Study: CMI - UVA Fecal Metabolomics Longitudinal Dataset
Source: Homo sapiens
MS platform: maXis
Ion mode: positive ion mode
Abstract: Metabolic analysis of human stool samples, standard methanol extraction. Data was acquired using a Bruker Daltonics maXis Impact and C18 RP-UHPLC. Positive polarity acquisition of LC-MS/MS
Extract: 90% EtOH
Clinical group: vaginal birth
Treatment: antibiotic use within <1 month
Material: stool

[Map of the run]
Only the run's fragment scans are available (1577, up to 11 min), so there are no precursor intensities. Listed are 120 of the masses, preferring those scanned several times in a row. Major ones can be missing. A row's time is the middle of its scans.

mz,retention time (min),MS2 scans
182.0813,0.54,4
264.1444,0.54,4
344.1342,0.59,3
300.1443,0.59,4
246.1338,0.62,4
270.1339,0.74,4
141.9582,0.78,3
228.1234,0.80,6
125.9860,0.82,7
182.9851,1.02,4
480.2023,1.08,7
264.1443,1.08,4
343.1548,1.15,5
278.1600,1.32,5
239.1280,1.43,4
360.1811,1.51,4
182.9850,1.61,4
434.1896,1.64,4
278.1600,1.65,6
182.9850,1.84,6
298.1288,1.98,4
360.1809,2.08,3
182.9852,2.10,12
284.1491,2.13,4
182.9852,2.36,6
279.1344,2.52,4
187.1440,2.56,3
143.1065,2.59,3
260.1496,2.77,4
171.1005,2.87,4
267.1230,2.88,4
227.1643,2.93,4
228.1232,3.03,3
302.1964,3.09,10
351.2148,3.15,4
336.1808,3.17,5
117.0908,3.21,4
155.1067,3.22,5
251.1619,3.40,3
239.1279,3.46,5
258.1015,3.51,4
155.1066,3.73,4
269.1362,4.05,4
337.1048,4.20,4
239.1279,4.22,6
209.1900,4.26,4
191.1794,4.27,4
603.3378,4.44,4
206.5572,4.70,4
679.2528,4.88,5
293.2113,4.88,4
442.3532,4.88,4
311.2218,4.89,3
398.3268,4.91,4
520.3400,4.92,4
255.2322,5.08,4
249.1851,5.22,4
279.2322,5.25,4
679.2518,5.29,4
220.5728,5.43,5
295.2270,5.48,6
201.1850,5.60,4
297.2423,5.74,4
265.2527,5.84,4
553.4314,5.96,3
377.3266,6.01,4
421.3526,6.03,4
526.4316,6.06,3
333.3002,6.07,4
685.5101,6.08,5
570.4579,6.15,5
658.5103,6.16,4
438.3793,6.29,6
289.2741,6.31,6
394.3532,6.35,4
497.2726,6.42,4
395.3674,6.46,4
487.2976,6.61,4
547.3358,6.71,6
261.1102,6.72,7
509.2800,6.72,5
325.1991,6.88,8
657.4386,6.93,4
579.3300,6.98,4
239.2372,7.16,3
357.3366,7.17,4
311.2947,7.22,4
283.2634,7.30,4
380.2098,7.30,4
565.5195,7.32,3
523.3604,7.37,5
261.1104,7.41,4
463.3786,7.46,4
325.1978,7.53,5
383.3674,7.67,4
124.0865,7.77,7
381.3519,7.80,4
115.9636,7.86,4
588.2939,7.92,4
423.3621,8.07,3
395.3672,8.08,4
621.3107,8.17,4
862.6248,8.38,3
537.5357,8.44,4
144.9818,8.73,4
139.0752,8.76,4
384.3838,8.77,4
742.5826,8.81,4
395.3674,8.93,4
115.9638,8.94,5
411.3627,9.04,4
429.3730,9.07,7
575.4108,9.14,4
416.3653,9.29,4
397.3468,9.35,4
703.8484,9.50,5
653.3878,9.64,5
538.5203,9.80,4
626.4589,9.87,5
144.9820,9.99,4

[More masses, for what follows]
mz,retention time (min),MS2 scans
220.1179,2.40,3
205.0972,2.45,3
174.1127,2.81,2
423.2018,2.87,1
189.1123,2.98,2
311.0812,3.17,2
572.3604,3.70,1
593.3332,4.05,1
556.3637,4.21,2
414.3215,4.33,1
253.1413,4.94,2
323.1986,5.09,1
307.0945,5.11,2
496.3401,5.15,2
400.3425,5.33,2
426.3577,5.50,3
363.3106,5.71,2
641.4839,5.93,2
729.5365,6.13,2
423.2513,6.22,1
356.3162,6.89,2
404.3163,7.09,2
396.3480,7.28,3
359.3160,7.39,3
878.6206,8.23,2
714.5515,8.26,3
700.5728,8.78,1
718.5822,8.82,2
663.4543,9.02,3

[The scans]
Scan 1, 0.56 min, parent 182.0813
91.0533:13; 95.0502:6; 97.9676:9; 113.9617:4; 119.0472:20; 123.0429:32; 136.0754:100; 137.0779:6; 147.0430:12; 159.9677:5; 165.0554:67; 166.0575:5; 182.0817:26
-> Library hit: Tyrosine; C9H11NO3; [M+H]+; c1cc(CC(N)C(=O)O)ccc1O. (Organic acids and derivatives > Carboxylic acids and derivatives).
Peaks: 91.0533 C7H7+ (C2H5NO3 lost); 123.0429 C7H7O2+ (C2H5NO lost); 136.0754 C8H10NO+ (CH2O2 lost); 147.0430 C9H7O2+ (H2O + NH3 lost); 182.0817 precursor

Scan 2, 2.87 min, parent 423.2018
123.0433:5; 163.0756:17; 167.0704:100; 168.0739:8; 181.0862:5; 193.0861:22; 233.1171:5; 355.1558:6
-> [M+H]+ of C22H30O8; best candidate, uncertain: 5,5'-Dimethoxysecoisolariciresinol, COc1cc(CC(CO)C(CO)Cc2cc(OC)c(O)c(OC)c2)cc(OC)c1O. Class: Dibenzylbutane lignans.
Structure candidates for C22H30O8 [M+H]+, most likely first: 5,5'-Dimethoxysecoisolariciresinol, COc1cc(CC(CO)C(CO)Cc2cc(OC)c(O)c(OC)c2)cc(OC)c1O: 0.55; COc1cc(CC(O)C(O)CC(O)CCc2cc(OC)c(O)c(OC)c2)ccc1O: 0.04; not listed: 0.41
Peaks: 123.0433 C7H7O2+; 163.0756 C10H11O2+; 167.0704 C9H11O3+; 181.0862 C10H13O3+; 193.0861 C11H13O3+; 233.1171 C14H17O3+

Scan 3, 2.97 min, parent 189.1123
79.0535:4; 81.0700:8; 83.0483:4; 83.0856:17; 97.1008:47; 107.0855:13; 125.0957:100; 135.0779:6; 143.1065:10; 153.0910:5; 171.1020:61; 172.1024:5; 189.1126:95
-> Level 2: Azelaic acid | C9H16O4 | [M+H]+ | O=C(O)CCCCCCCC(=O)O Isomers are not excluded. Class: Fatty Acyls.
Peaks: 83.0856 C6H11+; 97.1008 C7H13+ (C2H4O4 lost); 107.0855 C8H11+; 125.0957 C8H13O+ (CH2O2 + H2O lost); 143.1065 C8H15O2+ (CH2O2 lost); 153.0910 C9H13O2+ (2 H2O lost); 171.1020 C9H15O3+ (H2O lost); 189.1126 precursor

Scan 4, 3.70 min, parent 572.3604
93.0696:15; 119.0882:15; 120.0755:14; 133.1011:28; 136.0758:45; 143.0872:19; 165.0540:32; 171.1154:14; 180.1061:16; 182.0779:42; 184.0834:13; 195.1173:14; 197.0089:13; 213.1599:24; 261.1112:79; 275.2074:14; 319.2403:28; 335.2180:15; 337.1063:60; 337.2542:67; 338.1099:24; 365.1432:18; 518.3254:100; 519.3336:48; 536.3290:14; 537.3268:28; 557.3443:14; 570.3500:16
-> [M+H]+ of C33H49NO7; a weak lead is Tyr-CA, CC(CCC(=O)NC(Cc1ccc(O)cc1)C(=O)O)C1CCC2C3C(O)CC4CC(O)CCC4(C)C3CC(O)C12C or something close to it.

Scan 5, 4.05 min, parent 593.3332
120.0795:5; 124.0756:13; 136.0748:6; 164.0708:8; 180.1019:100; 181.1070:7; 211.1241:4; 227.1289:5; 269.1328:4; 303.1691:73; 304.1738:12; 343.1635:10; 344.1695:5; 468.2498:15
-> [M+H]+ of C33H44N4O6; best candidate, uncertain: Urobilinogen, CCC1=C(C)C(Cc2[nH]c(Cc3[nH]c(CC4NC(=O)C(C)=C4CC)c(C)c3CCC(=O)O)c(CCC(=O)O)c2C)NC1=O. Class: Tetrapyrroles and derivatives.
Structure candidates for C33H44N4O6 [M+H]+, most likely first: Urobilinogen, CCC1=C(C)C(Cc2[nH]c(Cc3[nH]c(CC4NC(=O)C(C)=C4CC)c(C)c3CCC(=O)O)c(CCC(=O)O)c2C)NC1=O: 0.69; CCC1=C(C)C(Cc2[nH]c(Cc3[nH]c(CC4NC(=O)C(CC)=C4C)c(C)c3CCC(=O)O)c(CCC(=O)O)c2C)NC1=O: 0.06; not listed: 0.25
Peaks: 124.0756 C7H10NO+; 136.0748 C8H10NO+; 164.0708 C9H10NO2+; 180.1019 C10H14NO2+; 227.1289 C13H15N4+; 269.1328 C21H17+; 303.1691 C17H23N2O3+; 343.1635 C19H23N2O4+; 468.2498 C26H34N3O5+

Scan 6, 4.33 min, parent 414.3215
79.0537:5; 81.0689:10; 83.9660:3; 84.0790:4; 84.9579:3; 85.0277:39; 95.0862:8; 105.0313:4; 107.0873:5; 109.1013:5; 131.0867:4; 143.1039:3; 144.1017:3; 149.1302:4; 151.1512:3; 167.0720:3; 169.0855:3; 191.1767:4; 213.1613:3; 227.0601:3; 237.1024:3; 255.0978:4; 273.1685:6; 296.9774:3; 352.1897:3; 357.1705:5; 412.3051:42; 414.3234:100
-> [M+H]+ of CAR 16:1;O, C23H43NO5 (rule-based lipid annotation). The places of the oxygens and of any double bond are not determined.
Peaks: 79.0537 C6H7+; 81.0689 C6H9+; 85.0277 C4H5O2+; 95.0862 C7H11+; 109.1013 C8H13+; 144.1017 C7H14NO2+; 169.0855 C9H13O3+; 273.1685 C14H25O5+; 414.3234 precursor

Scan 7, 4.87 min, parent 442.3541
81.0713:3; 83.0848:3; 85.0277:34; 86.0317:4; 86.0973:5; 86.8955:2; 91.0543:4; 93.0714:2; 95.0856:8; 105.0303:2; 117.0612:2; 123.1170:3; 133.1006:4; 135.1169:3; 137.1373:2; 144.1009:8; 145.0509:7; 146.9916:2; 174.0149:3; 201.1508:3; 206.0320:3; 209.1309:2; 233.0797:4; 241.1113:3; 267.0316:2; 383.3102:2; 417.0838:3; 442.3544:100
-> [M+H]+ of CAR 18:1;O, C25H47NO5 (rule-based lipid annotation).
Peaks: 83.0848 C6H11+; 85.0277 C4H5O2+; 91.0543 C7H7+; 95.0856 C7H11+; 123.1170 C9H15+; 133.1006 C10H13+; 135.1169 C10H15+; 144.1009 C7H14NO2+; 442.3544 precursor

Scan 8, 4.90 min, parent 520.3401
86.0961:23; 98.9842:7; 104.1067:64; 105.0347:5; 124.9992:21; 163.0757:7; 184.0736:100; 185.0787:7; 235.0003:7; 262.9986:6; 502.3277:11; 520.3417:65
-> lysophosphatidylcholine; LPC 18:2; C26H50NO7P; [M+H]+.
Peaks: 86.0961 C5H12N+; 98.9842 H4O4P+; 104.1067 C5H14NO+; 124.9992 C2H6O4P+; 163.0757 C10H11O2+; 184.0736 C5H15NO4P+; 235.0003 C7H8O7P+; 502.3277 C26H49NO6P+ (H2O lost)

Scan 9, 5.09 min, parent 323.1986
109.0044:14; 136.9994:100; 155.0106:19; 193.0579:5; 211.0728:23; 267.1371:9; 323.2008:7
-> [M+H]+ of C15H31O5P, probably butyl 3-dibutoxyphosphorylpropanoate, CCCCOC(=O)CCP(=O)(OCCCC)OCCCC. Class: Organic phosphonic acids and derivatives.
Structure candidates for C15H31O5P [M+H]+, most likely first: butyl 3-dibutoxyphosphorylpropanoate, CCCCOC(=O)CCP(=O)(OCCCC)OCCCC: 0.73; not listed: 0.27
Peaks: 109.0044 C2H6O3P+; 136.9994 C3H6O4P+; 155.0106 C3H8O5P+; 211.0728 C7H16O5P+; 323.2008 precursor

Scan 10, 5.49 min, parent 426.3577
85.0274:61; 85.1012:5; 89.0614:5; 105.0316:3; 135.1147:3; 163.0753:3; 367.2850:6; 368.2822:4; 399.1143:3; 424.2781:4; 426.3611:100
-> [M+H]+ of CAR 18:1, C25H47NO4 (rule-based lipid annotation).
Peaks: 85.0274 C4H5O2+; 85.1012 C6H13+; 163.0753 C10H11O2+; 367.2850 C22H39O4+ (C3H9N lost); 426.3611 precursor

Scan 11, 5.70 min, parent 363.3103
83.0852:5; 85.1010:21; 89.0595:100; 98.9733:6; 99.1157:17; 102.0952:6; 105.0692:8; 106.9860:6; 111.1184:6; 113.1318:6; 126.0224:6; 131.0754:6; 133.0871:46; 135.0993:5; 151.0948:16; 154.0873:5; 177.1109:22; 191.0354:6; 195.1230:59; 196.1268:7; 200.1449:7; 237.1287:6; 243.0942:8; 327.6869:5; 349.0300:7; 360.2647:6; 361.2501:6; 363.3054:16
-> [M+H]+ of C20H42O5; a weak lead is 3,6,9,12-Tetraoxatetracosan-1-ol, CCCCCCCCCCCCOCCOCCOCCOCCO or something close to it. A better scan would help confirm this.
Structure candidates for C20H42O5 [M+H]+, most likely first: 3,6,9,12-Tetraoxatetracosan-1-ol, CCCCCCCCCCCCOCCOCCOCCOCCO: 0.19; 2-[2-[2-[2-(4-methylundecoxy)ethoxy]ethoxy]ethoxy]ethanol, CCCCCCCC(C)CCCOCCOCCOCCOCCO: 0.06; 2-[2-[2-[2-(3-ethyldecoxy)ethoxy]ethoxy]ethoxy]ethanol, CCCCCCCC(CC)CCOCCOCCOCCOCCO: 0.04; 2-[2-[2-[2-(8-methylundecoxy)ethoxy]ethoxy]ethoxy]ethanol, CCCC(C)CCCCCCCOCCOCCOCCOCCO: 0.03; 2-[2-[2-[2-(8-ethyldecoxy)ethoxy]ethoxy]ethoxy]ethanol, CCC(CC)CCCCCCCOCCOCCOCCOCCO: 0.03; not listed: 0.65
Peaks: 83.0852 C6H11+; 85.1010 C6H13+; 105.0692 C8H9+; 113.1318 C8H17+; 195.1230 C8H19O5+

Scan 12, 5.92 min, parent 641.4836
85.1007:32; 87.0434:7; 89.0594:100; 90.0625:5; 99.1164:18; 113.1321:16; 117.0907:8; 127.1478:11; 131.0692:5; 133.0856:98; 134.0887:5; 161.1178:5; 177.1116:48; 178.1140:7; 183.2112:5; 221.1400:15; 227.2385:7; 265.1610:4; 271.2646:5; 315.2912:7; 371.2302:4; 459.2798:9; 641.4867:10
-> [M+H]+ of C33H68O11; a weak lead is C13-Alcohol-10-ethoxylate, CCCCCCCCCCCCCOCCOCCOCCOCCOCCOCCOCCOCCOCCOCCO or something close to it. Class: Organooxygen compounds.
Structure candidates for C33H68O11 [M+H]+, most likely first: C13-Alcohol-10-ethoxylate, CCCCCCCCCCCCCOCCOCCOCCOCCOCCOCCOCCOCCOCCOCCO: 0.34; CC(C)CCCCCCCCCCOCCOCCOCCOCCOCCOCCOCCOCCOCCOCCO: 0.03; not listed: 0.63
Peaks: 85.1007 C6H13+; 87.0434 C4H7O2+; 89.0594 C4H9O2+; 99.1164 C7H15+; 113.1321 C8H17+; 117.0907 C6H13O2+; 127.1478 C9H19+; 131.0692 C6H11O3+; 133.0856 C6H13O3+; 161.1178 C8H17O3+; 177.1116 C8H17O4+; 183.2112 C13H27+; 459.2798 C20H43O11+; 641.4867 precursor

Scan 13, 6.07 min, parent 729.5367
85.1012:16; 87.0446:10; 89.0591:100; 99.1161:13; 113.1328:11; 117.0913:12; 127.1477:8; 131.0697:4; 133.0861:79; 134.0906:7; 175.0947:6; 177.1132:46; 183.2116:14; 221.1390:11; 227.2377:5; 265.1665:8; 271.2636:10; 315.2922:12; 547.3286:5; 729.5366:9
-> [M+H]+ of C37H76O13; a weak lead is CCCCCCCCCCCCCOCCOCCOCCOCCOCCOCCOCCOCCOCCOCCOCCOCCO or something close to it. Class: Organooxygen compounds.
Structure candidates for C37H76O13 [M+H]+, most likely first: CCCCCCCCCCCCCOCCOCCOCCOCCOCCOCCOCCOCCOCCOCCOCCOCCO: 0.36; CC(C)CCCCCCCCCCOCCOCCOCCOCCOCCOCCOCCOCCOCCOCCOCCOCCO: 0.06; CCCCCCC(CCCCC)COCCOCCOCCOCCOCCOCCOCCOCCOCCOCCOCCOCCO: 0.05; CCCCCCCC(CCCCC)OCCOCCOCCOCCOCCOCCOCCOCCOCCOCCOCCOCCO: 0.04; not listed: 0.49
Peaks: 85.1012 C6H13+; 87.0446 C4H7O2+; 89.0591 C4H9O2+; 99.1161 C7H15+; 113.1328 C8H17+; 117.0913 C6H13O2+; 127.1477 C9H19+; 131.0697 C6H11O3+; 133.0861 C6H13O3+; 221.1390 C10H21O5+; 271.2636 C17H35O2+; 729.5366 precursor

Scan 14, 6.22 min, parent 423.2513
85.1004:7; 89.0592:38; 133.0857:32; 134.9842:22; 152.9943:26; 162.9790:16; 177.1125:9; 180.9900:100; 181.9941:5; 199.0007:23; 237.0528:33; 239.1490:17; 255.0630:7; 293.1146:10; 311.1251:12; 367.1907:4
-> [M+H]+ of C20H39O7P, probably dibutyl 2-dibutoxyphosphorylbutanedioate, CCCCOC(=O)CC(C(=O)OCCCC)P(=O)(OCCCC)OCCCC.
Structure candidates for C20H39O7P [M+H]+, most likely first: dibutyl 2-dibutoxyphosphorylbutanedioate, CCCCOC(=O)CC(C(=O)OCCCC)P(=O)(OCCCC)OCCCC: 0.74; not listed: 0.26
Peaks: 85.1004 C6H13+; 89.0592 C4H9O2+; 133.0857 C6H13O3+; 134.9842 C3H4O4P+; 152.9943 C3H6O5P+; 162.9790 C4H4O5P+; 177.1125 C8H17O4+; 180.9900 C4H6O6P+; 199.0007 C4H8O7P+; 237.0528 C8H14O6P+; 255.0630 C8H16O7P+; 293.1146 C12H22O6P+; 311.1251 C12H24O7P+

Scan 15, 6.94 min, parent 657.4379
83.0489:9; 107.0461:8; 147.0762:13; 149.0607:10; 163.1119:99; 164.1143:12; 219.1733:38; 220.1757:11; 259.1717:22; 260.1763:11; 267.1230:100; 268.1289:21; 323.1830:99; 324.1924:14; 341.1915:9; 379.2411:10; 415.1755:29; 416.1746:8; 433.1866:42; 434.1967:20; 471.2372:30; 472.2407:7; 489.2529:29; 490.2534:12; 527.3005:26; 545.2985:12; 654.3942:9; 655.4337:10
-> [M+H]+ of C39H60O8; best candidate, uncertain: CC(C)(C)c1cc(CCC(=O)OCC(CO)(CO)COC(=O)CCc2cc(C(C)(C)C)c(O)c(C(C)(C)C)c2)cc(C(C)(C)C)c1O. Class: Benzene and substituted derivatives.
Structure candidates for C39H60O8 [M+H]+, most likely first: CC(C)(C)c1cc(CCC(=O)OCC(CO)(CO)COC(=O)CCc2cc(C(C)(C)C)c(O)c(C(C)(C)C)c2)cc(C(C)(C)C)c1O: 0.61; CC(C)(C)c1cc(CCC(=O)OCC(C)(COC(=O)CCc2cc(C(C)(C)C)c(O)c(C(C)(C)C)c2)C(O)O)cc(C(C)(C)C)c1O: 0.07; not listed: 0.32
Peaks: 83.0489 C5H7O+; 163.1119 C11H15O+; 219.1733 C15H23O+; 260.1763 C17H24O2+•; 267.1230 C14H19O5+; 324.1924 C18H28O5+•; 415.1755 C23H27O7+; 433.1866 C23H29O8+; 471.2372 C27H35O7+; 527.3005 C31H43O7+

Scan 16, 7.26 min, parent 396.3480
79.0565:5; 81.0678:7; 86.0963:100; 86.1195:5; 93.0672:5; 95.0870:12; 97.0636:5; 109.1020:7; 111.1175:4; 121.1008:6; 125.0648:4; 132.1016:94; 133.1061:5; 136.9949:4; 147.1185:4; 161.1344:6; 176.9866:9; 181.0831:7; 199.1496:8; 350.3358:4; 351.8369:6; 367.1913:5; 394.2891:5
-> Probably FA 18:1 amide of leucine, C24H45NO3, as [M+H]+.
Peaks: 86.0963 C5H12N+; 109.1020 C8H13+; 111.1175 C8H15+; 121.1008 C9H13+; 132.1016 C6H14NO2+

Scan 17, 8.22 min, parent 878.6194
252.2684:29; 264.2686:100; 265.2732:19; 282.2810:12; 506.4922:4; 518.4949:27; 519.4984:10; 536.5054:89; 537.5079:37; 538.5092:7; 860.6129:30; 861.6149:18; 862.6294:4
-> Tentatively the lipid Hex2Cer 34:1;O3 (C46H87NO14, [M+H]+).

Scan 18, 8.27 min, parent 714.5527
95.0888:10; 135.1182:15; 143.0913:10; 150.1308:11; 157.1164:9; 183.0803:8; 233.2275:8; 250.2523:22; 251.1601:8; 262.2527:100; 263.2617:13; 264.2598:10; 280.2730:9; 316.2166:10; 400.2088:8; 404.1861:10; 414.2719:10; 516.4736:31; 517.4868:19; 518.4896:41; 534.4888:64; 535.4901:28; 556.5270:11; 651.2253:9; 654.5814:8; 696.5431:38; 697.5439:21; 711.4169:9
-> Probably HexCer 34:2;O3, C40H75NO9, as [M+H]+.
Peaks: 183.0803 C13H11O+; 250.2523 C17H32N+; 262.2527 C18H32N+; 517.4868 C34H63NO2+•; 534.4888 C34H64NO3+; 556.5270 C34H70NO4+

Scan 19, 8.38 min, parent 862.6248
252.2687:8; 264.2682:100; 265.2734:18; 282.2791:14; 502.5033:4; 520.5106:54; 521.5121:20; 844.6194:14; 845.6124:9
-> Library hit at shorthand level: Hex2Cer 18:1;O2/16:0 | C46H87NO13 | [M+H]+. (dihexosylceramide).
Peaks: 252.2687 C17H34N+; 264.2682 C18H34N+; 282.2791 C18H36NO+

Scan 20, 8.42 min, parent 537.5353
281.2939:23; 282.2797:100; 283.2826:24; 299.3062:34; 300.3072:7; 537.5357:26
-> [M+H]+ of C34H68N2O2; a weak lead is N-[2-(hexadecanoylamino)ethyl]hexadecanamide, CCCCCCCCCCCCCCCC(=O)NCCNC(=O)CCCCCCCCCCCCCCC or something close to it. Class: Fatty Acyls. A better scan would help confirm this.
Peaks: 281.2939 C18H37N2+; 282.2797 C18H36NO+; 299.3062 C18H39N2O+; 537.5357 precursor

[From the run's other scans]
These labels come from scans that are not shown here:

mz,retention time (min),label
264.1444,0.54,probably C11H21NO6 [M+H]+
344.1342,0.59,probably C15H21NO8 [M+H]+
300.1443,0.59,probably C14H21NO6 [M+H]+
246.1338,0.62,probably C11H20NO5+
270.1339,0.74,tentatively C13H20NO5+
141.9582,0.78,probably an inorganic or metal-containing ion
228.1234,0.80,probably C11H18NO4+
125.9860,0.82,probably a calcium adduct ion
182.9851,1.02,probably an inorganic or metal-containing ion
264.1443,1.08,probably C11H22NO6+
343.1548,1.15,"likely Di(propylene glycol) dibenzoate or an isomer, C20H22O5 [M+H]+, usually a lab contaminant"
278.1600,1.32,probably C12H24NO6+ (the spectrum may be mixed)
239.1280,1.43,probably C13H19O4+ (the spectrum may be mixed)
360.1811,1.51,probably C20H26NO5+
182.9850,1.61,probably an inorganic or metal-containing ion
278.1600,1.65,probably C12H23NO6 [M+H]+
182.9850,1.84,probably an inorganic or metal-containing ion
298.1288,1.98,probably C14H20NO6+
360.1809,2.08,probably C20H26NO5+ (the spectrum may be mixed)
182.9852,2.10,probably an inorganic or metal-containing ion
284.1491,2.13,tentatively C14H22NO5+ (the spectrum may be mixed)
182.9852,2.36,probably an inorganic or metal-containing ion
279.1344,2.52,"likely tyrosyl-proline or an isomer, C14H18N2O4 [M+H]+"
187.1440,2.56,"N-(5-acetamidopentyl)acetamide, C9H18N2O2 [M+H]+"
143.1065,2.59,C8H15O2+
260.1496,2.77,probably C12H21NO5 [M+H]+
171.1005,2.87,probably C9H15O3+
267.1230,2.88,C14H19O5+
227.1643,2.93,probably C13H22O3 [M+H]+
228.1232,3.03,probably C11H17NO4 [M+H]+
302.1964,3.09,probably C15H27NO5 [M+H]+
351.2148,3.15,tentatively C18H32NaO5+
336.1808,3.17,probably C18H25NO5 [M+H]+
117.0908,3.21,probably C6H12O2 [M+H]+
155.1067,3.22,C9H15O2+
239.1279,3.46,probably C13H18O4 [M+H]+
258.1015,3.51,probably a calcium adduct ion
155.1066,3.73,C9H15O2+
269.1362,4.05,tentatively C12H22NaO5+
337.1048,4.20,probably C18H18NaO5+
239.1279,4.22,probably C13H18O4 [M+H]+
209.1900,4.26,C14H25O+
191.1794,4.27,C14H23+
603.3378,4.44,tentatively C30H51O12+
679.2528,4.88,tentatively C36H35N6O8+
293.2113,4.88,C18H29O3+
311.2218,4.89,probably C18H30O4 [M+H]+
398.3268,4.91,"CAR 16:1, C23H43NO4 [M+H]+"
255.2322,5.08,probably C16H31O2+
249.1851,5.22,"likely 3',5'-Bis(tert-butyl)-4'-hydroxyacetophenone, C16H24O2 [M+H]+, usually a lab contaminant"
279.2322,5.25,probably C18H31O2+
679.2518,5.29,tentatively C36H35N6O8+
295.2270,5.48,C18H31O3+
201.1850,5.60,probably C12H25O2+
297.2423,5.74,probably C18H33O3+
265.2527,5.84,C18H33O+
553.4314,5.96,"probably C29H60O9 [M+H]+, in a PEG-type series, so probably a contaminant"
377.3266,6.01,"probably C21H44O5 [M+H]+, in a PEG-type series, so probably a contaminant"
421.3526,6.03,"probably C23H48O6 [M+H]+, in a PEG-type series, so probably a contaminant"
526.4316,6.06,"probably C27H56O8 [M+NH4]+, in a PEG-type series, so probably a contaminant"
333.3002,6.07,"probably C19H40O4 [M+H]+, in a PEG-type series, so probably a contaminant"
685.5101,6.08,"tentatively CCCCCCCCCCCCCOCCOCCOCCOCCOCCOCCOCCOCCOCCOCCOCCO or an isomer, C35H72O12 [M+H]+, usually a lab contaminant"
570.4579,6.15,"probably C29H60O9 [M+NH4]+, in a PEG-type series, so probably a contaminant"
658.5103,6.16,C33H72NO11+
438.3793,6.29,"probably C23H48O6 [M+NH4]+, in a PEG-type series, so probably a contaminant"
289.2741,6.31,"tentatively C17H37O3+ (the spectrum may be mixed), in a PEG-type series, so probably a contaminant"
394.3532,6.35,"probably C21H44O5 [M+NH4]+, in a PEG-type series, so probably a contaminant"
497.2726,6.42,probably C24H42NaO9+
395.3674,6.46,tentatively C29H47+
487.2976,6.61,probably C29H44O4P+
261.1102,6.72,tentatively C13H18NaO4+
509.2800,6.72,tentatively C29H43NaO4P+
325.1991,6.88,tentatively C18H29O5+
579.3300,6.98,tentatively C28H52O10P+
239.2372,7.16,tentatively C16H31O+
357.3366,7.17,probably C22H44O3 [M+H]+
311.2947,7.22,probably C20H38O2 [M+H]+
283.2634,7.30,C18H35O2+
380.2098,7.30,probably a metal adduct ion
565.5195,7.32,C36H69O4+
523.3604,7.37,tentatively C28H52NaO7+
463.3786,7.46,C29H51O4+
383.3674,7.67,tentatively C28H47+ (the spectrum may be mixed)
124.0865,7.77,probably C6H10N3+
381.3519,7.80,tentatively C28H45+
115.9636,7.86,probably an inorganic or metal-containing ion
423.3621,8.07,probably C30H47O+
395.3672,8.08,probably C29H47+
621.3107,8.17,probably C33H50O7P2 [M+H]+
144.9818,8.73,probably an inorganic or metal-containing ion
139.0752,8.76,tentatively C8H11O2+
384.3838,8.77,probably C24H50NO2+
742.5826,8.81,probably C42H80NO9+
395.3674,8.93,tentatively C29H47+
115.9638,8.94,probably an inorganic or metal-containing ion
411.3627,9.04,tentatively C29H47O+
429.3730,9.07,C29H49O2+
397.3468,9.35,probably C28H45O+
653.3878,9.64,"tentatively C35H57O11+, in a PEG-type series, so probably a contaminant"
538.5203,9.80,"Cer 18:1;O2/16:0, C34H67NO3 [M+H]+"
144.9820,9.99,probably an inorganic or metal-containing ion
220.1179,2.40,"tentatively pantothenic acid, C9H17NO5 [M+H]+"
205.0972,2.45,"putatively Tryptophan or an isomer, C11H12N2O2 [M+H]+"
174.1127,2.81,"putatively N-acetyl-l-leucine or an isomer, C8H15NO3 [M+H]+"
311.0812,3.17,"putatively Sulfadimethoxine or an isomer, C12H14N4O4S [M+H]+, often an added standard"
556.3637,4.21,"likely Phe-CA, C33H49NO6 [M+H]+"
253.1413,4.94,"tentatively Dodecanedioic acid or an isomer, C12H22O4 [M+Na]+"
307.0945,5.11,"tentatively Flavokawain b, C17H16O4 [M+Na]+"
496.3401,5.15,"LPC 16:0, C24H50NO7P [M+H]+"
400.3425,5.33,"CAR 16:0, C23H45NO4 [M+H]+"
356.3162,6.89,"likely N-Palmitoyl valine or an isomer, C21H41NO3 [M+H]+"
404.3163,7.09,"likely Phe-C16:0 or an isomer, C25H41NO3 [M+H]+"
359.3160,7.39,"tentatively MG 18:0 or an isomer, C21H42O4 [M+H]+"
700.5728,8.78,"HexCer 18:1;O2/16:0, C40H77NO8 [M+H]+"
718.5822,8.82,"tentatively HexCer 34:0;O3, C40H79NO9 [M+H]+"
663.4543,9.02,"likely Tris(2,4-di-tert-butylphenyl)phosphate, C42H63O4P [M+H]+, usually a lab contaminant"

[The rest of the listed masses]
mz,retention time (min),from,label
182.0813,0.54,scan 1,"putatively Tyrosine, C9H11NO3 [M+H]+"
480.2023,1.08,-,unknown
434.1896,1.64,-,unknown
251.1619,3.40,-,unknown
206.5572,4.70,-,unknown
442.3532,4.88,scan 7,"CAR 18:1;O, C25H47NO5 [M+H]+"
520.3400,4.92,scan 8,"LPC 18:2, C26H50NO7P [M+H]+"
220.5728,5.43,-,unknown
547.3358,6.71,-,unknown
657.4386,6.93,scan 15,"tentatively CC(C)(C)c1cc(CCC(=O)OCC(CO)(CO)COC(=O)CCc2cc(C(C)(C)C)c(O)c(C(C)(C)C)c2)cc(C(C)(C)C)c1O, C39H60O8 [M+H]+, usually a lab contaminant"
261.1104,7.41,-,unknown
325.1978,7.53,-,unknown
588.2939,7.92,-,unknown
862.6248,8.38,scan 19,"putatively Hex2Cer 18:1;O2/16:0, C46H87NO13 [M+H]+"
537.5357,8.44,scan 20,"tentatively N-[2-(hexadecanoylamino)ethyl]hexadecanamide or an isomer, C34H68N2O2 [M+H]+, usually a lab contaminant"
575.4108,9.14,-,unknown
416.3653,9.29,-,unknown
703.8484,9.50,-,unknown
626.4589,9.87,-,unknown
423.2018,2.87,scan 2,"tentatively 5,5'-Dimethoxysecoisolariciresinol, C22H30O8 [M+H]+"
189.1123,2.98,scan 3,"putatively Azelaic acid, C9H16O4 [M+H]+"
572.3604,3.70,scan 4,"tentatively Tyr-CA or an isomer, C33H49NO7 [M+H]+"
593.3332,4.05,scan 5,"tentatively Urobilinogen, C33H44N4O6 [M+H]+"
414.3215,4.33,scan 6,"CAR 16:1;O, C23H43NO5 [M+H]+"
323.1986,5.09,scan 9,"likely butyl 3-dibutoxyphosphorylpropanoate, C15H31O5P [M+H]+, usually a lab contaminant"
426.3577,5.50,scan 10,"CAR 18:1, C25H47NO4 [M+H]+"
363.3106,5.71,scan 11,"tentatively 3,6,9,12-Tetraoxatetracosan-1-ol or an isomer, C20H42O5 [M+H]+, usually a lab contaminant"
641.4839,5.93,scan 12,"tentatively C13-Alcohol-10-ethoxylate or an isomer, C33H68O11 [M+H]+, usually a lab contaminant"
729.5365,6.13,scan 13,"tentatively CCCCCCCCCCCCCOCCOCCOCCOCCOCCOCCOCCOCCOCCOCCOCCOCCO or an isomer, C37H76O13 [M+H]+, usually a lab contaminant"
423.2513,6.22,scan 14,"likely dibutyl 2-dibutoxyphosphorylbutanedioate, C20H39O7P [M+H]+, usually a lab contaminant"
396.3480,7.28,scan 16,"likely FA 18:1 amide of leucine, C24H45NO3 [M+H]+"
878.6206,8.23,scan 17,"tentatively Hex2Cer 34:1;O3, C46H87NO14 [M+H]+"
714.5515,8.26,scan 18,"likely HexCer 34:2;O3, C40H75NO9 [M+H]+"

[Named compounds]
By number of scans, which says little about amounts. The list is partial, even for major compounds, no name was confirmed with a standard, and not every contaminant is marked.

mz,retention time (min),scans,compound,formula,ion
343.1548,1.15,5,"likely Di(propylene glycol) dibenzoate or an isomer, usually a lab contaminant",C20H22O5,[M+H]+
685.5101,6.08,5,"tentatively CCCCCCCCCCCCCOCCOCCOCCOCCOCCOCCOCCOCCOCCOCCOCCO or an isomer, usually a lab contaminant",C35H72O12,[M+H]+
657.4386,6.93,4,"tentatively CC(C)(C)c1cc(CCC(=O)OCC(CO)(CO)COC(=O)CCc2cc(C(C)(C)C)c(O)c(C(C)(C)C)c2)cc(C(C)(C)C)c1O, usually a lab contaminant",C39H60O8,[M+H]+
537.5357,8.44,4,"tentatively N-[2-(hexadecanoylamino)ethyl]hexadecanamide or an isomer, usually a lab contaminant",C34H68N2O2,[M+H]+
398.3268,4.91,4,CAR 16:1,C23H43NO4,[M+H]+
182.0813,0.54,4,putatively Tyrosine,C9H11NO3,[M+H]+
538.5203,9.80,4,Cer 18:1;O2/16:0,C34H67NO3,[M+H]+
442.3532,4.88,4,CAR 18:1;O,C25H47NO5,[M+H]+
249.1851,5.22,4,"likely 3',5'-Bis(tert-butyl)-4'-hydroxyacetophenone, usually a lab contaminant",C16H24O2,[M+H]+
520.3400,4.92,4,LPC 18:2,C26H50NO7P,[M+H]+
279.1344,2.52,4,likely tyrosyl-proline or an isomer,C14H18N2O4,[M+H]+
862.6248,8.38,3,putatively Hex2Cer 18:1;O2/16:0,C46H87NO13,[M+H]+
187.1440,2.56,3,N-(5-acetamidopentyl)acetamide,C9H18N2O2,[M+H]+
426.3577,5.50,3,CAR 18:1,C25H47NO4,[M+H]+
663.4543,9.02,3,"likely Tris(2,4-di-tert-butylphenyl)phosphate, usually a lab contaminant",C42H63O4P,[M+H]+
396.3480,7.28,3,likely FA 18:1 amide of leucine,C24H45NO3,[M+H]+
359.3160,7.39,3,tentatively MG 18:0 or an isomer,C21H42O4,[M+H]+
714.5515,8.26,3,likely HexCer 34:2;O3,C40H75NO9,[M+H]+
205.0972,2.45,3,putatively Tryptophan or an isomer,C11H12N2O2,[M+H]+
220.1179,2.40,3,tentatively pantothenic acid,C9H17NO5,[M+H]+
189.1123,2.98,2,putatively Azelaic acid,C9H16O4,[M+H]+
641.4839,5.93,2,"tentatively C13-Alcohol-10-ethoxylate or an isomer, usually a lab contaminant",C33H68O11,[M+H]+
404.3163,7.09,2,likely Phe-C16:0 or an isomer,C25H41NO3,[M+H]+
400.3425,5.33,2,CAR 16:0,C23H45NO4,[M+H]+
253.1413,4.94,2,tentatively Dodecanedioic acid or an isomer,C12H22O4,[M+Na]+
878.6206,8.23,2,tentatively Hex2Cer 34:1;O3,C46H87NO14,[M+H]+
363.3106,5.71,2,"tentatively 3,6,9,12-Tetraoxatetracosan-1-ol or an isomer, usually a lab contaminant",C20H42O5,[M+H]+
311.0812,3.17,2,"putatively Sulfadimethoxine or an isomer, often an added standard",C12H14N4O4S,[M+H]+
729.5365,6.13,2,"tentatively CCCCCCCCCCCCCOCCOCCOCCOCCOCCOCCOCCOCCOCCOCCOCCOCCO or an isomer, usually a lab contaminant",C37H76O13,[M+H]+
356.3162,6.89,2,likely N-Palmitoyl valine or an isomer,C21H41NO3,[M+H]+
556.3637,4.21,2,likely Phe-CA,C33H49NO6,[M+H]+
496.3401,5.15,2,LPC 16:0,C24H50NO7P,[M+H]+
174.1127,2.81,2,putatively N-acetyl-l-leucine or an isomer,C8H15NO3,[M+H]+
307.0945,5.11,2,tentatively Flavokawain b,C17H16O4,[M+Na]+
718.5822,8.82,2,tentatively HexCer 34:0;O3,C40H79NO9,[M+H]+
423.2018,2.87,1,"tentatively 5,5'-Dimethoxysecoisolariciresinol",C22H30O8,[M+H]+
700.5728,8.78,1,HexCer 18:1;O2/16:0,C40H77NO8,[M+H]+
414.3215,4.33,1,CAR 16:1;O,C23H43NO5,[M+H]+
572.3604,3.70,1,tentatively Tyr-CA or an isomer,C33H49NO7,[M+H]+
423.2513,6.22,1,"likely dibutyl 2-dibutoxyphosphorylbutanedioate, usually a lab contaminant",C20H39O7P,[M+H]+
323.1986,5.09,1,"likely butyl 3-dibutoxyphosphorylpropanoate, usually a lab contaminant",C15H31O5P,[M+H]+
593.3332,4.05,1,tentatively Urobilinogen,C33H44N4O6,[M+H]+